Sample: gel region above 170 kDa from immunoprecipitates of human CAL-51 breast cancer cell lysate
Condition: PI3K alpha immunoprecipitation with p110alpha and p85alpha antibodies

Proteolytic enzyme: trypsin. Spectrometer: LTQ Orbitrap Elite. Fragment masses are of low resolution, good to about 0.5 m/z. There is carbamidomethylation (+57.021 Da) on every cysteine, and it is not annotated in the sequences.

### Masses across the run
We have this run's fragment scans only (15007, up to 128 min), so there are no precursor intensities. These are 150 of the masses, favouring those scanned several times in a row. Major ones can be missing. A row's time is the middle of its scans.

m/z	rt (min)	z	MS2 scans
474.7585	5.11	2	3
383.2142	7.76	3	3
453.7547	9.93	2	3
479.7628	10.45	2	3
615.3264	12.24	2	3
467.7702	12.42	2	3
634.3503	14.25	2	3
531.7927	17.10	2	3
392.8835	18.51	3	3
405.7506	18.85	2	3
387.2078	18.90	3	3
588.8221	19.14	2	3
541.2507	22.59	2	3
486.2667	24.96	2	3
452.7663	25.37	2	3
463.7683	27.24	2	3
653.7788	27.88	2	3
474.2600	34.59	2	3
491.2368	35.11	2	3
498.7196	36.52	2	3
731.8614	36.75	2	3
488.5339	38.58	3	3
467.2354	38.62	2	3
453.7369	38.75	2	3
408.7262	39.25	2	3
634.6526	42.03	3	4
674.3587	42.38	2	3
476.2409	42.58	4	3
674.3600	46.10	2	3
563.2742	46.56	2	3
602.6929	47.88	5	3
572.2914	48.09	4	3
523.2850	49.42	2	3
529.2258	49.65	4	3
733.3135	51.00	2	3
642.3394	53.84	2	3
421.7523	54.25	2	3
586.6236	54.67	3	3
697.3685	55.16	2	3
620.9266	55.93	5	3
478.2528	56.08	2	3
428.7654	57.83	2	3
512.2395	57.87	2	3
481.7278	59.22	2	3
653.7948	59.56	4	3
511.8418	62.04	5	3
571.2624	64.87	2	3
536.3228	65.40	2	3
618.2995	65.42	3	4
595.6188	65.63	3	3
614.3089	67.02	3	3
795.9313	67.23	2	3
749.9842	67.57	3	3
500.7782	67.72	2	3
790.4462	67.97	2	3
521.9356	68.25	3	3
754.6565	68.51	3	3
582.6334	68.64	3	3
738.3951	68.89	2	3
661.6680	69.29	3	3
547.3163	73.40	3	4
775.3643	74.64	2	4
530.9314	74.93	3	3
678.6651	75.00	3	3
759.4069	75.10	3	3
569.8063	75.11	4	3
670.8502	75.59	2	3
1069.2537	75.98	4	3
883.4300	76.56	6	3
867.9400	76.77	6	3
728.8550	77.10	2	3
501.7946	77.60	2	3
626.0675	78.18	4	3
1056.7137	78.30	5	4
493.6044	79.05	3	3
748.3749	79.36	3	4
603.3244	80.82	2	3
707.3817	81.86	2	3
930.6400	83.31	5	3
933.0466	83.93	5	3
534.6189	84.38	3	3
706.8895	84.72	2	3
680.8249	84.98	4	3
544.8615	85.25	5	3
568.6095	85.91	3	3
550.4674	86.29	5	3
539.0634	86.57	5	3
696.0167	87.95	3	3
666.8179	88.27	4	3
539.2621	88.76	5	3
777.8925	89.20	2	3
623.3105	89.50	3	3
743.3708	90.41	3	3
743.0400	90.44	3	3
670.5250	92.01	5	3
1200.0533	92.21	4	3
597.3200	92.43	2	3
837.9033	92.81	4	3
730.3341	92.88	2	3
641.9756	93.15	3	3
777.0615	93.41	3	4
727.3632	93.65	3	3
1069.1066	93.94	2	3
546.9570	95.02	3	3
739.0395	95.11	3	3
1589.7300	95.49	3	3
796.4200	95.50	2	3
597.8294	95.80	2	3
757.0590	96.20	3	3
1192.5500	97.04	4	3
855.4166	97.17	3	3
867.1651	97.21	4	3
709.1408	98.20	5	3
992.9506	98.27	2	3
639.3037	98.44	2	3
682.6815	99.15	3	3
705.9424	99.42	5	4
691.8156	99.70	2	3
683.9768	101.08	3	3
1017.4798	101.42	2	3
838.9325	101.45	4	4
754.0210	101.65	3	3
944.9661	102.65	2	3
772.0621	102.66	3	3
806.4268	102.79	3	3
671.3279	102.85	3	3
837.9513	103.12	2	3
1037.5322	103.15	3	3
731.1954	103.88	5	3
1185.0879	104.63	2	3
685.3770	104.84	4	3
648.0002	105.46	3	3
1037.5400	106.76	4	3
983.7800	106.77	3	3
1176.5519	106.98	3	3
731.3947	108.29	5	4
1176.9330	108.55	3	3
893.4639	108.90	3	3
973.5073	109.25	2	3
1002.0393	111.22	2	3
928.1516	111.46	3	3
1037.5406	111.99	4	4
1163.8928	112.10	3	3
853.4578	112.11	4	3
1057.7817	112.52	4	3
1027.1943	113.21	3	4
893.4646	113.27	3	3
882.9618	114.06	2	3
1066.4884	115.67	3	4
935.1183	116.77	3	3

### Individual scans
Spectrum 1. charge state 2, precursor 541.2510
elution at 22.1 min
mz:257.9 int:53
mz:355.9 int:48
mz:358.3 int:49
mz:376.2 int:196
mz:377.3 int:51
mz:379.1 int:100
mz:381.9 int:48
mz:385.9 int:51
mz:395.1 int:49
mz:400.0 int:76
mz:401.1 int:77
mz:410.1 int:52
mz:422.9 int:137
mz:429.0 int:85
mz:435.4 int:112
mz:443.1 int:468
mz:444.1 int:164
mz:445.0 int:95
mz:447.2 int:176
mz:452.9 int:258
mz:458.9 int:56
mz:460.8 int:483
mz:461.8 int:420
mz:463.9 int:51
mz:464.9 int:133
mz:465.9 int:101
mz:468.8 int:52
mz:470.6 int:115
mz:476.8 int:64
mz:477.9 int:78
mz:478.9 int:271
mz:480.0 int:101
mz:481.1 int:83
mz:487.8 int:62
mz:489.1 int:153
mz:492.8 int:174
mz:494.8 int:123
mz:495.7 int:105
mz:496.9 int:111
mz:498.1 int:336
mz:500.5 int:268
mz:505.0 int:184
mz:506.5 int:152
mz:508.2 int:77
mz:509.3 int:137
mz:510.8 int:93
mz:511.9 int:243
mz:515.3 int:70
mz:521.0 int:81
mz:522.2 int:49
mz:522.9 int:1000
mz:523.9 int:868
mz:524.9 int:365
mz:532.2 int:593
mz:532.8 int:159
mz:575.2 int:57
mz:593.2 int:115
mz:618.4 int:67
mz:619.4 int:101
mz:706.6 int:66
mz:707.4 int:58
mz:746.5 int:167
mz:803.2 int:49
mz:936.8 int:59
Annotation:
mz,ion
376.2,y(3)
618.4,y(5)
746.5,y(6)
498.1,y(8)^2
593.2,b(5)
358.3,y(3)-H2O
575.2,b(5)-H2O
447.2,b(4)-NH3 or y(7)^2
532.2,prec-H2O^2
377.3,y(3) isotope
Candidate sequences:
#1 STM[+15.9949]QELNSR | near certain, 99%
Protein: Keratin, type I cytoskeletal 9 (KRT9, P35527) (or a close relative), a common contaminant

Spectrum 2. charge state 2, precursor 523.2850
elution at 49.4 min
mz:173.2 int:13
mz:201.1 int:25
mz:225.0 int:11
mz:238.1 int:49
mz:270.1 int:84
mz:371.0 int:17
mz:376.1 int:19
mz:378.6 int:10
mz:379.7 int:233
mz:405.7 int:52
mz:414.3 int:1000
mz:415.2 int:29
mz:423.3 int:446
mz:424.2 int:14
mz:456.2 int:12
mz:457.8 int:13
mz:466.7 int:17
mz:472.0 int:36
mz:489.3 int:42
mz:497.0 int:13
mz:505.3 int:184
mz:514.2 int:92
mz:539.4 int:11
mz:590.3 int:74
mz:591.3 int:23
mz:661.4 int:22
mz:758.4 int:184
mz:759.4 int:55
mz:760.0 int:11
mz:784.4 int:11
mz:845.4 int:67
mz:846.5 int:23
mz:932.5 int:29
Annotation:
mz,ion
376.1,y(3)
489.3,y(4)
590.3,y(5)
661.4,y(6)
758.4,y(7)
379.7,y(7)^2
845.4,y(8)
423.3,y(8)^2
932.5,y(9)
201.1,b(2)
456.2,b(5)
784.4,b(8)
414.3,y(8)-H2O^2
270.1,b(3)-H2O
514.2,prec-H2O^2
591.3,y(5) isotope
759.4,y(7) isotope
846.5,y(8) isotope
Candidate sequences:
#1 LSSPATLNSR | near certain, 99%
Protein: Trypsin (P00761, Sus scrofa), a common contaminant

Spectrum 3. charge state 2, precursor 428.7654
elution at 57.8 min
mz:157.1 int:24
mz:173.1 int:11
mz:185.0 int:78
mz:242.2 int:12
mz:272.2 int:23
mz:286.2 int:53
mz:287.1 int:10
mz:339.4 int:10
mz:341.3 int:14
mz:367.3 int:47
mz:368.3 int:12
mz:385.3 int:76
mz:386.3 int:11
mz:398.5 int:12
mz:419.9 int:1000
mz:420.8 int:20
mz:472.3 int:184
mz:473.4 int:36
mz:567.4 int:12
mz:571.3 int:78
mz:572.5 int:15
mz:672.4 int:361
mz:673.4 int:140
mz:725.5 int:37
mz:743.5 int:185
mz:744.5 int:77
Annotation:
mz,ion
272.2,y(2)
157.1,y(1)-H2O
173.1,a(2)
286.2,a(3)
472.3,y(4) or b(5)
419.9,prec-H2O^2
Candidate sequences:
#1 VTIASLPR | likely, 65%
#2 other | long shot, 35%
Protein: Inositol 1,4,5-triphosphate receptor associated 2 (IRAG2, Q12912), if the peptide is right

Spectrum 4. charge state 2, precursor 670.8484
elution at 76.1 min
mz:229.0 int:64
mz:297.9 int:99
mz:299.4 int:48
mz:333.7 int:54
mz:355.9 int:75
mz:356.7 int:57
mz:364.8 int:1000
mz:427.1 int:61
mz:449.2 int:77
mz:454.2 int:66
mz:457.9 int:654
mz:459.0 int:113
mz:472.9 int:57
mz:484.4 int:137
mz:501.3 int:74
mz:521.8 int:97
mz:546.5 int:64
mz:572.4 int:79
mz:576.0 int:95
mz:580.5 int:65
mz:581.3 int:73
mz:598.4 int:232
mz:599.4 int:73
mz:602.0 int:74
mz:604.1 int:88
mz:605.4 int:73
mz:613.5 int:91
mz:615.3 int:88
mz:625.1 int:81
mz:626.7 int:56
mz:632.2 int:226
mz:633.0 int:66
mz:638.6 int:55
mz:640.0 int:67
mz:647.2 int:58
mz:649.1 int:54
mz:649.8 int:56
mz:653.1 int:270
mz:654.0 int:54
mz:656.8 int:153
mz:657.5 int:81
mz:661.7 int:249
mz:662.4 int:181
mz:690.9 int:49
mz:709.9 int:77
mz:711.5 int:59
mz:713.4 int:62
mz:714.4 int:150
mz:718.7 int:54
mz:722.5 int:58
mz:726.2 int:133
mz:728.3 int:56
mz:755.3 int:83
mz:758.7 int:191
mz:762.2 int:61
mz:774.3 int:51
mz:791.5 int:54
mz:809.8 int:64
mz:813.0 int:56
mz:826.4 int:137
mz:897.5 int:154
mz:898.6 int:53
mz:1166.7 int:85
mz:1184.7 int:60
Annotation:
mz,ion
501.3,y(4)
615.3,y(5)
364.8,y(6)^2
457.9,y(8)^2
297.9,b(3)
427.1,b(4)
613.5,b(6)
726.2,b(7)
1166.7,b(11)
484.4,y(4)-NH3
598.4,y(5)-NH3
711.5,y(6)-NH3
826.4,y(7)-NH3
897.5,b(9) or y(8)-NH3
661.7,prec-H2O^2
599.4,y(5)-NH3 isotope
Candidate sequences:
#1 [-17.0265]-QSVEADINGLRR | near certain, 99%
Protein: Keratin, type I cytoskeletal 10 (KRT10, P13645) (or a close relative), a common contaminant

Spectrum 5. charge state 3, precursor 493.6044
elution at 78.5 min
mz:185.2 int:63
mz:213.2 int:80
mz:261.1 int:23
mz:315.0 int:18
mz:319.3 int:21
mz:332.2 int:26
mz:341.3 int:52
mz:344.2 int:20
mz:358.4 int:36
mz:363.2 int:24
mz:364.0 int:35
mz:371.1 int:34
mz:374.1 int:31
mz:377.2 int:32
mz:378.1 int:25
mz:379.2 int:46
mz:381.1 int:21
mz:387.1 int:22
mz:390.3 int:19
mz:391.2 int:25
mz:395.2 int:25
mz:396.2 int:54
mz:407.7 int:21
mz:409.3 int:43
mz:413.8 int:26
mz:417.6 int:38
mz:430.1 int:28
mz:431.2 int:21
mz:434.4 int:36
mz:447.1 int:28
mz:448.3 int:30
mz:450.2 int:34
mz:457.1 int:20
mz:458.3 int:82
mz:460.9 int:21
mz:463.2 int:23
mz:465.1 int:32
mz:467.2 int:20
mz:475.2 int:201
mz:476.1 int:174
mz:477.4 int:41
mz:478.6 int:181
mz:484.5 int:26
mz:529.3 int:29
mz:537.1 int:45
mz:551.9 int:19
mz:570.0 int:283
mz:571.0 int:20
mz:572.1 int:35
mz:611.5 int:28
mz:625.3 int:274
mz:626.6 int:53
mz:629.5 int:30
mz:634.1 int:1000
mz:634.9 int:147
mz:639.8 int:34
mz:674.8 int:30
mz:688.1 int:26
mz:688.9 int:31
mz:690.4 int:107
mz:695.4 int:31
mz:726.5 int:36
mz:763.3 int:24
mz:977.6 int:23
Annotation:
mz,ion
458.3,y(4)
529.3,y(5)
396.2,y(7)^2
570.0,y(10)^2
634.1,y(11)^2
690.4,y(12)^2
213.2,b(2)
341.3,b(3)
185.2,a(2)
625.3,y(11)-H2O^2 or y(11)-NH3^2
Candidate sequences:
#1 VIQYLAYVASSHK | near certain, 99%
Protein: Myosin-9 (MYH9, P35579)

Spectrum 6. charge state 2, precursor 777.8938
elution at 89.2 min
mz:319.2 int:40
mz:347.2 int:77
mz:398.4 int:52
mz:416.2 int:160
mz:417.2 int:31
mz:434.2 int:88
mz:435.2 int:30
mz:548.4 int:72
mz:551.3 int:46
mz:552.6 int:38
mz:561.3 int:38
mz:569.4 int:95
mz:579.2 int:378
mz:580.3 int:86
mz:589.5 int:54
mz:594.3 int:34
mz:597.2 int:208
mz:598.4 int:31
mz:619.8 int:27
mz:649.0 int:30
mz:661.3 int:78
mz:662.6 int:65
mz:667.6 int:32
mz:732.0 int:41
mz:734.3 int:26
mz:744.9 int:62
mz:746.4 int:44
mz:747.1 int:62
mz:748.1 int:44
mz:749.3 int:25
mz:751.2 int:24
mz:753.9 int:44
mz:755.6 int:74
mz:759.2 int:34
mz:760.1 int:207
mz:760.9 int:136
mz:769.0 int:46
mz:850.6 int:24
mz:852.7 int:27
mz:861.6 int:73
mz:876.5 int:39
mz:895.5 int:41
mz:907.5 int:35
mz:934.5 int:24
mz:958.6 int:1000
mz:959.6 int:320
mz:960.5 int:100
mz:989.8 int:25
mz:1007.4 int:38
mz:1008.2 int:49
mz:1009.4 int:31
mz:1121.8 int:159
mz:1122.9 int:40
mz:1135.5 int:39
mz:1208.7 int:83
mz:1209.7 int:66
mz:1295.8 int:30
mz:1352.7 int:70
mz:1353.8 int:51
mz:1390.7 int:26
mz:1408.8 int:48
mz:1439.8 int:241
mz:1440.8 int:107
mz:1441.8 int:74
Annotation:
mz,ion
548.4,y(4)
661.3,y(5)
760.1,y(6)
734.3,y(13)^2
1007.4,b(10)
1408.8,b(13)
876.5,b(9)-H2O
1390.7,b(13)-H2O
769.0,prec-H2O^2
Candidate sequences:
#1 SSGTSYPDVLKCLK | very likely, 90%
Protein: Serine protease 1 (PRSS1, P00760, Bos taurus), a common contaminant

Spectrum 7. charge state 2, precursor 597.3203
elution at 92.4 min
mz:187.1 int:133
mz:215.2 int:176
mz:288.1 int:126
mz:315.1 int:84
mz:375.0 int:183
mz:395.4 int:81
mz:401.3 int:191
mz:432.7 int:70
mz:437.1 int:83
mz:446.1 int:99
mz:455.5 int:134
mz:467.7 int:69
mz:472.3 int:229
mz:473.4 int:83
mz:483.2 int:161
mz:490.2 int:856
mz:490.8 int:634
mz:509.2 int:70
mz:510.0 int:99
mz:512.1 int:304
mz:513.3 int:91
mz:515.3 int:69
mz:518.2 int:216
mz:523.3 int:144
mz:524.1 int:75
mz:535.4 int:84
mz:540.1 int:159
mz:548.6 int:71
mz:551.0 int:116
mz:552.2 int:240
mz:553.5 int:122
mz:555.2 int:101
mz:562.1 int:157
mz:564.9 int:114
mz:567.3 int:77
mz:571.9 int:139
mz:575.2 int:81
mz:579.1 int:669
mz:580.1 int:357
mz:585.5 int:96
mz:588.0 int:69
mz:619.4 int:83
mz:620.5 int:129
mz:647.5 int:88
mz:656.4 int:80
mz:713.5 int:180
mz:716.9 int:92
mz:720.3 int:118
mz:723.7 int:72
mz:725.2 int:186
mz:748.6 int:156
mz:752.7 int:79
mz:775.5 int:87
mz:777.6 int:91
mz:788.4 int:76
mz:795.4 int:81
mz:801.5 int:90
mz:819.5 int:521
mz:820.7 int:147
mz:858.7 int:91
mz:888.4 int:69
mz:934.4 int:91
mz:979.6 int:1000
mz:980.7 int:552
Annotation:
mz,ion
288.1,y(2)
401.3,y(3)
472.3,y(4)
619.4,y(5)
748.6,y(6)
819.5,y(7)
979.6,y(8)
490.2,y(8)^2
215.2,b(2)
446.1,b(4)
575.2,b(5)
801.5,y(7)-H2O
775.5,b(7)-H2O
888.4,b(8)-H2O
187.1,a(2)
375.0,b(3) or y(6)^2
473.4,y(4) isotope
980.7,y(8) isotope
Candidate sequences:
#1 TICAEFAILR | near certain, 99%
Protein: U5 small nuclear ribonucleoprotein 200 kDa helicase (SNRNP200, O75643)

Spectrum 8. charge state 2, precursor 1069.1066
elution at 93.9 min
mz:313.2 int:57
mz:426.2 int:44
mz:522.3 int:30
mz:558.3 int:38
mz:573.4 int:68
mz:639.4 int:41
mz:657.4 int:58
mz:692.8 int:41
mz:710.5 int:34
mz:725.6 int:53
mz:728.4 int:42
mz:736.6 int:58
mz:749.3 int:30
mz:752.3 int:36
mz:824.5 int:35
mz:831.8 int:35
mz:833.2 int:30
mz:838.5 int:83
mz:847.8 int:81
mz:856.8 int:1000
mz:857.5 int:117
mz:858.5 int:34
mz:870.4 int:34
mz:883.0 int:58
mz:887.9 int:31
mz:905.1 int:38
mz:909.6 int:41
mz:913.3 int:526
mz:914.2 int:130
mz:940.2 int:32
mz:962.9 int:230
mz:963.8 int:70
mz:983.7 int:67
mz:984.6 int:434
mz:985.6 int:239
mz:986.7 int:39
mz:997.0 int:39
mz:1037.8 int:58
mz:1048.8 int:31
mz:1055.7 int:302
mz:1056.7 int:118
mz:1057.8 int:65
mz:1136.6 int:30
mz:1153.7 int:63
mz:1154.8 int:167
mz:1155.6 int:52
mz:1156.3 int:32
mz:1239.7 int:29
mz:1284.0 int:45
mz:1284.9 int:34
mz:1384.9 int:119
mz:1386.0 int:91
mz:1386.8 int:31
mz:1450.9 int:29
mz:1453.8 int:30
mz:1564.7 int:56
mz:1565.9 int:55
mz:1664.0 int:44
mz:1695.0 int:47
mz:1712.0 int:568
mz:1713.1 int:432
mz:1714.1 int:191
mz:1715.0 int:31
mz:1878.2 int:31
Annotation:
mz,ion
573.4,y(5)
984.6,y(9)
1055.7,y(10)
1154.8,y(11)
1384.9,y(13)
1712.0,y(16)
856.8,y(16)^2
913.3,y(17)^2
962.9,y(18)^2
313.2,b(3)
426.2,b(4)
983.7,b(9)
1153.7,b(11)
1664.0,b(16)
1037.8,y(10)-H2O
1695.0,y(16)-NH3
847.8,y(16)-H2O^2
1136.6,b(11)-NH3
985.6,y(9) isotope
1056.7,y(10) isotope
1155.6,y(11) isotope
1386.0,y(13) isotope
1713.1,y(16) isotope
Candidate sequences:
#1 NVVLPTETEVAPAKDVTLLK | near certain, 99%
Protein: Microtubule-associated protein 4 (MAP4, P27816)

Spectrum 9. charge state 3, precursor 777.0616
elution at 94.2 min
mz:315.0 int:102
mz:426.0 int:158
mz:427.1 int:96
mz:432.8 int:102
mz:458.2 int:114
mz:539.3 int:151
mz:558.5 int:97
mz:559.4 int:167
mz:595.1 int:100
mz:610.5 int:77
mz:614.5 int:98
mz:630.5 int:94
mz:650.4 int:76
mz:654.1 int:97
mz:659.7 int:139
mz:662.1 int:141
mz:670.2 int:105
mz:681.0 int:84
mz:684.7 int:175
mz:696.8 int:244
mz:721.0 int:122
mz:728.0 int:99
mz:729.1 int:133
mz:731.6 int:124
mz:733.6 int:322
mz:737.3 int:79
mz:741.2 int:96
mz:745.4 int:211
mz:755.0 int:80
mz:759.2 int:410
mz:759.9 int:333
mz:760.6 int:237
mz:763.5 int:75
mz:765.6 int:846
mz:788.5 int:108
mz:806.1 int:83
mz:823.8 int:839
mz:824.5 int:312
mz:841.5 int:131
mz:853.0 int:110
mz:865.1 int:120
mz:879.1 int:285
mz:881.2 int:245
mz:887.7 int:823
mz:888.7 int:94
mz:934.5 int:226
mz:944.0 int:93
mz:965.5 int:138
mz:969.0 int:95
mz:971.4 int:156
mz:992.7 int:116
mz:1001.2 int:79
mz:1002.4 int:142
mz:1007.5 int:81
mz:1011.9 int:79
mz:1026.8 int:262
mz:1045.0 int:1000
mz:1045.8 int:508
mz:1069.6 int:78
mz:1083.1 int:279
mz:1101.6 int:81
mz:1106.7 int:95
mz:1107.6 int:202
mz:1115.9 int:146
Annotation:
mz,ion
1115.9,y(10)
558.5,y(10)^2
659.7,y(12)^2
823.8,y(15)^2
887.7,y(16)^2
1001.2,y(18)^2
684.7,b(6)
1026.8,y(9)-H2O or b(19)-H2O^2
Candidate sequences:
#1 QISNLQQSISDAEQRGENALK | very likely, 90%
Protein: Keratin, type II cytoskeletal 1 (KRT1, P04264) (or a close relative), a common contaminant

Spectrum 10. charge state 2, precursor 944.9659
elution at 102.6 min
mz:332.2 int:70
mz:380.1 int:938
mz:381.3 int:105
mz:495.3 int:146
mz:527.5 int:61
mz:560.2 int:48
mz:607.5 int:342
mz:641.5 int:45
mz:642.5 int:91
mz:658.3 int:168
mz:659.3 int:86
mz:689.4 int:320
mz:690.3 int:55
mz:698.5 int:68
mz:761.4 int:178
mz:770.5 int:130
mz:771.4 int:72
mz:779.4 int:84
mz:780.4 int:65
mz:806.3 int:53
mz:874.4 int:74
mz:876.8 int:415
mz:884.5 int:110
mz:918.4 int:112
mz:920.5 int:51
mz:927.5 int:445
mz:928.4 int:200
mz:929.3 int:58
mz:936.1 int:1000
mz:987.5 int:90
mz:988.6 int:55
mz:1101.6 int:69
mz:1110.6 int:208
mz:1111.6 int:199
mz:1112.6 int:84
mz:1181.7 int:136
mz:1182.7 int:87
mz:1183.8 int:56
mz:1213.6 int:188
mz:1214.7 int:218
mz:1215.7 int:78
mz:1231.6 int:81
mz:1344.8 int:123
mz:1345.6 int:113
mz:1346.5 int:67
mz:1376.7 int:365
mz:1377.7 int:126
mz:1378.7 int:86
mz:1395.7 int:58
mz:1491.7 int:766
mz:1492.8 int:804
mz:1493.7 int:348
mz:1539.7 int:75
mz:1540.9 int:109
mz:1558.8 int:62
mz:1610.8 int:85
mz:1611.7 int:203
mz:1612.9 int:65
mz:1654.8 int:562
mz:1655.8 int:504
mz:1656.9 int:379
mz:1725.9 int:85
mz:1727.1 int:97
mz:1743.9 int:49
Annotation:
mz,ion
332.2,y(3)
495.3,y(4)
658.3,y(5)
771.4,y(6)
884.5,y(7)
1110.6,y(9)
1181.7,y(10)
1344.8,y(11)
1491.7,y(12)
1654.8,y(13)
876.8,y(14)^2
779.4,b(6)
1231.6,b(10)
641.5,y(5)-NH3
380.1,b(3)-H2O
761.4,b(6)-H2O
987.5,b(8)-H2O
1101.6,b(9)-NH3
1213.6,b(10)-H2O
1214.7,b(10)-NH3
1376.7,b(11)-H2O
1539.7,b(12)-H2O
770.5,b(12)-H2O^2
1610.8,b(13)-H2O
1725.9,b(14)-NH3
936.1,prec-H2O^2
381.3,b(3)-H2O isotope
659.3,y(5) isotope
988.6,b(8)-H2O isotope
1182.7,y(10) isotope
1215.7,b(10)-NH3 isotope
1345.6,y(11) isotope
1377.7,b(11)-H2O isotope
1492.8,y(12) isotope
1655.8,y(13) isotope
1727.1,b(14)-NH3 isotope
Candidate sequences:
#1 HPYFYAPELLYYANK | near certain, 99%
Protein: Albumin (ALB, P02769, Bos taurus), a common contaminant

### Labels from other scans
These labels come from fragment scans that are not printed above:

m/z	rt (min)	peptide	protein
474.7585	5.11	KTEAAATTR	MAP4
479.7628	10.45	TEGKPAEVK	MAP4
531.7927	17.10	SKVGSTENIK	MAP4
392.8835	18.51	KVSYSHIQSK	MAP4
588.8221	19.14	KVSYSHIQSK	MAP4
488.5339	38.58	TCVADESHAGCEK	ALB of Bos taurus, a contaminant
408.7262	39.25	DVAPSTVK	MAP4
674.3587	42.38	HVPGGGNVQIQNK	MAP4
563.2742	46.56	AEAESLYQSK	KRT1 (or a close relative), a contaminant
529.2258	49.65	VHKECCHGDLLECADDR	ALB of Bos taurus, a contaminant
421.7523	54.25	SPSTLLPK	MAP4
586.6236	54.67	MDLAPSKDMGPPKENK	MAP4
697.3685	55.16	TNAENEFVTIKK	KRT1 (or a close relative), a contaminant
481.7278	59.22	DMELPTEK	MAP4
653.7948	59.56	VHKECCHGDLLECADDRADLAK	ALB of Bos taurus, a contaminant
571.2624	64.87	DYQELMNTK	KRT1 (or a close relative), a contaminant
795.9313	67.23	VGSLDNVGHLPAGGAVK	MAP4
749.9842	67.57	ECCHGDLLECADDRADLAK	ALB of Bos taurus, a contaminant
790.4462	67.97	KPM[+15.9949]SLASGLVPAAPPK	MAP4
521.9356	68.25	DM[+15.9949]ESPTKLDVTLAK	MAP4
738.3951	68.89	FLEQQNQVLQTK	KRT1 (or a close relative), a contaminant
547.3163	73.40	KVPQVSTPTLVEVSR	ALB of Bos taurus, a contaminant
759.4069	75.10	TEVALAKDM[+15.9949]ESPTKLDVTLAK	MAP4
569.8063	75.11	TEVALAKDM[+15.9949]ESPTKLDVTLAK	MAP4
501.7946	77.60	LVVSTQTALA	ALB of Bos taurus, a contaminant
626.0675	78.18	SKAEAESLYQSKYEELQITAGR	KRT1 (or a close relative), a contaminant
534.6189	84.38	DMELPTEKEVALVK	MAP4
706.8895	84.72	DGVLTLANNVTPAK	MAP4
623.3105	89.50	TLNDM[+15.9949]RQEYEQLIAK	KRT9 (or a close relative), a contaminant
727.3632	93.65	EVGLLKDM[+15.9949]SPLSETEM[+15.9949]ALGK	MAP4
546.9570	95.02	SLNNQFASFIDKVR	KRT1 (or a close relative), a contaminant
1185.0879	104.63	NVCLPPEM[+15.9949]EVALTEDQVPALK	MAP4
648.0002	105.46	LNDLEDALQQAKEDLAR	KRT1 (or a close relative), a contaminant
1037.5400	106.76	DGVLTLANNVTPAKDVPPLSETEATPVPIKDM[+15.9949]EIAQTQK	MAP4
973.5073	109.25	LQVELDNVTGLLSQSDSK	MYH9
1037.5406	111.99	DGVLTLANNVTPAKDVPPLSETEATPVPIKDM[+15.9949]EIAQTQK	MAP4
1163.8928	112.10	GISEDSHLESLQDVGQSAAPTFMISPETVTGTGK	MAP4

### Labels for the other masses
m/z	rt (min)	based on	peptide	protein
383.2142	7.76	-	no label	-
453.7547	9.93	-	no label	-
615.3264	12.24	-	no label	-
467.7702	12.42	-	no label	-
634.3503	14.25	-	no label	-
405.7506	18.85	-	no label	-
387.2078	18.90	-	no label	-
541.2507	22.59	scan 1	STM[+15.9949]QELNSR	KRT9 (or a close relative), a contaminant
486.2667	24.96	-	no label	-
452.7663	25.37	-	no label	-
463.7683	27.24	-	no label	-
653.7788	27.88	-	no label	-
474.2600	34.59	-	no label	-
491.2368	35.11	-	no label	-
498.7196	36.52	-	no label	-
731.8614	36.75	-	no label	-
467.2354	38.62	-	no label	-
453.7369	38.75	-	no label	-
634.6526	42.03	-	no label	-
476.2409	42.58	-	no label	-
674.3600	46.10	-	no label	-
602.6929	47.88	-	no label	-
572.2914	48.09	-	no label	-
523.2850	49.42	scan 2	LSSPATLNSR	Trypsin (P00761) of Sus scrofa, a contaminant
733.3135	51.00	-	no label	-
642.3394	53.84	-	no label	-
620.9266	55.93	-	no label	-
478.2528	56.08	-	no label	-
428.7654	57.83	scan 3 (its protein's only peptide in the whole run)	VTIASLPR (uncertain)	IRAG2, if the peptide is right (rests on one peptide)
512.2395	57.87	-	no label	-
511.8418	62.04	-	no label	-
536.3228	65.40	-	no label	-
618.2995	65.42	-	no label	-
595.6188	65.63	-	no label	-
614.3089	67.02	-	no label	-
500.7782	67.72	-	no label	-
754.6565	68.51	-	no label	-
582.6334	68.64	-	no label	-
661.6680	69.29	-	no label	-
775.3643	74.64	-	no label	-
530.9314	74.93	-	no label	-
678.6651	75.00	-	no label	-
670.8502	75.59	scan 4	[-17.0265]-QSVEADINGLRR	KRT10 (or a close relative), a contaminant
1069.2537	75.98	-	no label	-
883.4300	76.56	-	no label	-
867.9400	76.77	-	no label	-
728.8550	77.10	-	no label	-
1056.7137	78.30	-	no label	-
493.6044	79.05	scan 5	VIQYLAYVASSHK	MYH9
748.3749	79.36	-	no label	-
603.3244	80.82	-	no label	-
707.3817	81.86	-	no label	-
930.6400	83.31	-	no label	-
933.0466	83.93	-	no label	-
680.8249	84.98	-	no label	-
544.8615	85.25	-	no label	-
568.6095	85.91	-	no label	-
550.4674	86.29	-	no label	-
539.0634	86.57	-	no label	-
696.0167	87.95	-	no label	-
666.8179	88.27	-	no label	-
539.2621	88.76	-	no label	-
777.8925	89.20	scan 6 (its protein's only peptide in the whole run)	SSGTSYPDVLKCLK	PRSS1 of Bos taurus, a contaminant (rests on one peptide)
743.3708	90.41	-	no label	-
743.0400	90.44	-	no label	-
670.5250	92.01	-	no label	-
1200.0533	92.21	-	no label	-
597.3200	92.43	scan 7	TICAEFAILR	SNRNP200
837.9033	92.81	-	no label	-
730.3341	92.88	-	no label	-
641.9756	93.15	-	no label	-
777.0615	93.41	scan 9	QISNLQQSISDAEQRGENALK	KRT1 (or a close relative), a contaminant
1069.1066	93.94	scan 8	NVVLPTETEVAPAKDVTLLK	MAP4
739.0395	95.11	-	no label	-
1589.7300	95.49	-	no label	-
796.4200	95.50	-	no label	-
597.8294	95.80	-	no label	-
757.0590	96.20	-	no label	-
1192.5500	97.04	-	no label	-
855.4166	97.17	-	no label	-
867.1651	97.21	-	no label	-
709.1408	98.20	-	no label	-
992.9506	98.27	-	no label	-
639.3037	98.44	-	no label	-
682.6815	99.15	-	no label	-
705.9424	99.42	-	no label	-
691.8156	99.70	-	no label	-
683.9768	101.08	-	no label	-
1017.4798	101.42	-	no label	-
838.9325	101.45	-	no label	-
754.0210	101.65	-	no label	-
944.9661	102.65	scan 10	HPYFYAPELLYYANK	ALB of Bos taurus, a contaminant
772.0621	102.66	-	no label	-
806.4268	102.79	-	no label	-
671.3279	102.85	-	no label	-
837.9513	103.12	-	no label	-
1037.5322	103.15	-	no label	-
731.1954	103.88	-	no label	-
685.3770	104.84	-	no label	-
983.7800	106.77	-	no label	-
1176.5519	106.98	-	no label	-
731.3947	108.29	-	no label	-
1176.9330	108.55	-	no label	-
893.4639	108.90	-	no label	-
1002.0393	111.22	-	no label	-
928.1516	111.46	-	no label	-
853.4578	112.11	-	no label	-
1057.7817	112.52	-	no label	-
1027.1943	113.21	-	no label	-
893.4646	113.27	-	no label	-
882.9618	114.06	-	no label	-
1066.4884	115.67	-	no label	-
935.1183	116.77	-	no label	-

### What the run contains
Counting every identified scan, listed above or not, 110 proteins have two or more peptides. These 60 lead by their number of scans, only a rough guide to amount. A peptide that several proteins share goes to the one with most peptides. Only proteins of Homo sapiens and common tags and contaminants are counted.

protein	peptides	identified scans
Microtubule-associated protein 4 (MAP4, P27816)	100	808
Albumin (ALB, P02769, Bos taurus), a common contaminant	60	403
Keratin, type II cytoskeletal 1 (KRT1, P04264), a common contaminant	47	152
Trypsin (P00761, Sus scrofa), a common contaminant	19	134
Myosin-9 (MYH9, P35579)	59	95
Filamin-A (FLNA, P21333)	59	80
Keratin, type I cytoskeletal 10 (KRT10, P13645), a common contaminant	27	77
Keratin, type I cytoskeletal 9 (KRT9, P35527), a common contaminant	25	69
Ras GTPase-activating-like protein IQGAP1 (IQGAP1, P46940)	42	64
U5 small nuclear ribonucleoprotein 200 kDa helicase (SNRNP200, O75643)	41	58
Talin-1 (TLN1, Q9Y490)	37	47
Keratin, type II cytoskeletal 2 epidermal (KRT2, P35908), a common contaminant	25	46
Filamin-B (FLNB, O75369)	28	35
Myosin-10 (MYH10, P35580)	25	34
Fatty acid synthase (FASN, P49327)	27	31
Neuroblast differentiation-associated protein AHNAK (AHNAK, Q09666)	29	30
Ribosome-binding protein 1 (RRBP1, Q9P2E9)	22	28
DNA-dependent protein kinase catalytic subunit (PRKDC, P78527)	25	27
Nuclear pore complex protein Nup205 (NUP205, Q92621)	17	19
Laminin subunit gamma-1 (LAMC1, P11047)	16	19
Structural maintenance of chromosomes flexible hinge domain-containing protein 1 (SMCHD1, A6NHR9)	17	18
Pre-mRNA-processing-splicing factor 8 (PRPF8, Q6P2Q9)	13	14
Multifunctional protein CAD (CAD, P27708)	13	14
DNA (cytosine-5)-methyltransferase 1 (DNMT1, P26358)	13	13
Cytoskeleton-associated protein 5 (CKAP5, Q14008)	13	13
Nucleoprotein TPR (TPR, P12270)	11	13
Eukaryotic translation initiation factor 4 gamma 1 (EIF4G1, Q04637)	11	13
Plectin (PLEC, Q15149)	11	11
Keratin, type II cytoskeletal 5 (KRT5, P13647), a common contaminant	9	11
Desmoplakin (DSP, P15924)	10	10
DNA-directed RNA polymerase I subunit RPA1 (POLR1A, O95602)	9	10
Proteasome adapter and scaffold protein ECM29 (ECPAS, Q5VYK3)	9	10
Keratin, type I cytoskeletal 14 (KRT14, P02533), a common contaminant	7	10
(E3-independent) E2 ubiquitin-conjugating enzyme (UBE2O, Q9C0C9)	9	9
Keratin, type I cytoskeletal 16 (KRT16, P08779), a common contaminant	7	9
Keratin, type II cytoskeletal 6A (KRT6A, P02538), a common contaminant	8	8
Protein RRP5 homolog (PDCD11, Q14690)	8	8
Carboxypeptidase D (CPD, O75976)	8	8
Cytoplasmic dynein 1 heavy chain 1 (DYNC1H1, Q14204)	7	7
DNA topoisomerase 2-beta (TOP2B, Q02880)	7	7
Protein crumbs homolog 2 (CRB2, Q5IJ48)	7	7
Lysine-specific demethylase 3B (KDM3B, Q7LBC6)	7	7
Tight junction protein 1 (TJP1, Q07157)	7	7
Nuclear mitotic apparatus protein 1 (NUMA1, Q14980)	6	7
Actin, cytoplasmic 2 (ACTG1, P63261) (or a close relative)	5	7
DnaJ homolog subfamily C member 13 (DNAJC13, O75165)	6	6
Sodium/potassium-transporting ATPase subunit alpha-1 (ATP1A1, P05023)	6	6
Eukaryotic translation initiation factor 5B (EIF5B, O60841)	6	6
CCR4-NOT transcription complex subunit 1 (CNOT1, A5YKK6)	6	6
Cullin-7 (CUL7, Q14999)	6	6
Spectrin alpha chain, non-erythrocytic 1 (SPTAN1, Q13813)	6	6
HEAT repeat-containing protein 1 (HEATR1, Q9H583)	5	5
Thyroid hormone receptor-associated protein 3 (THRAP3, Q9Y2W1)	5	5
Filamin-C (FLNC, Q14315)	5	5
Leucine-rich repeat flightless-interacting protein 1 (LRRFIP1, Q32MZ4)	5	5
Golgi-specific brefeldin A-resistance guanine nucleotide exchange factor 1 (GBF1, Q92538)	5	5
C-Jun-amino-terminal kinase-interacting protein 4 (SPAG9, O60271)	5	5
GRB10-interacting GYF protein 2 (GIGYF2, Q6Y7W6)	5	5
Clathrin heavy chain 1 (CLTC, Q00610)	5	5
Ubiquitin-ribosomal protein eL40 fusion protein (UBA52, P62987) (or a close relative)	4	5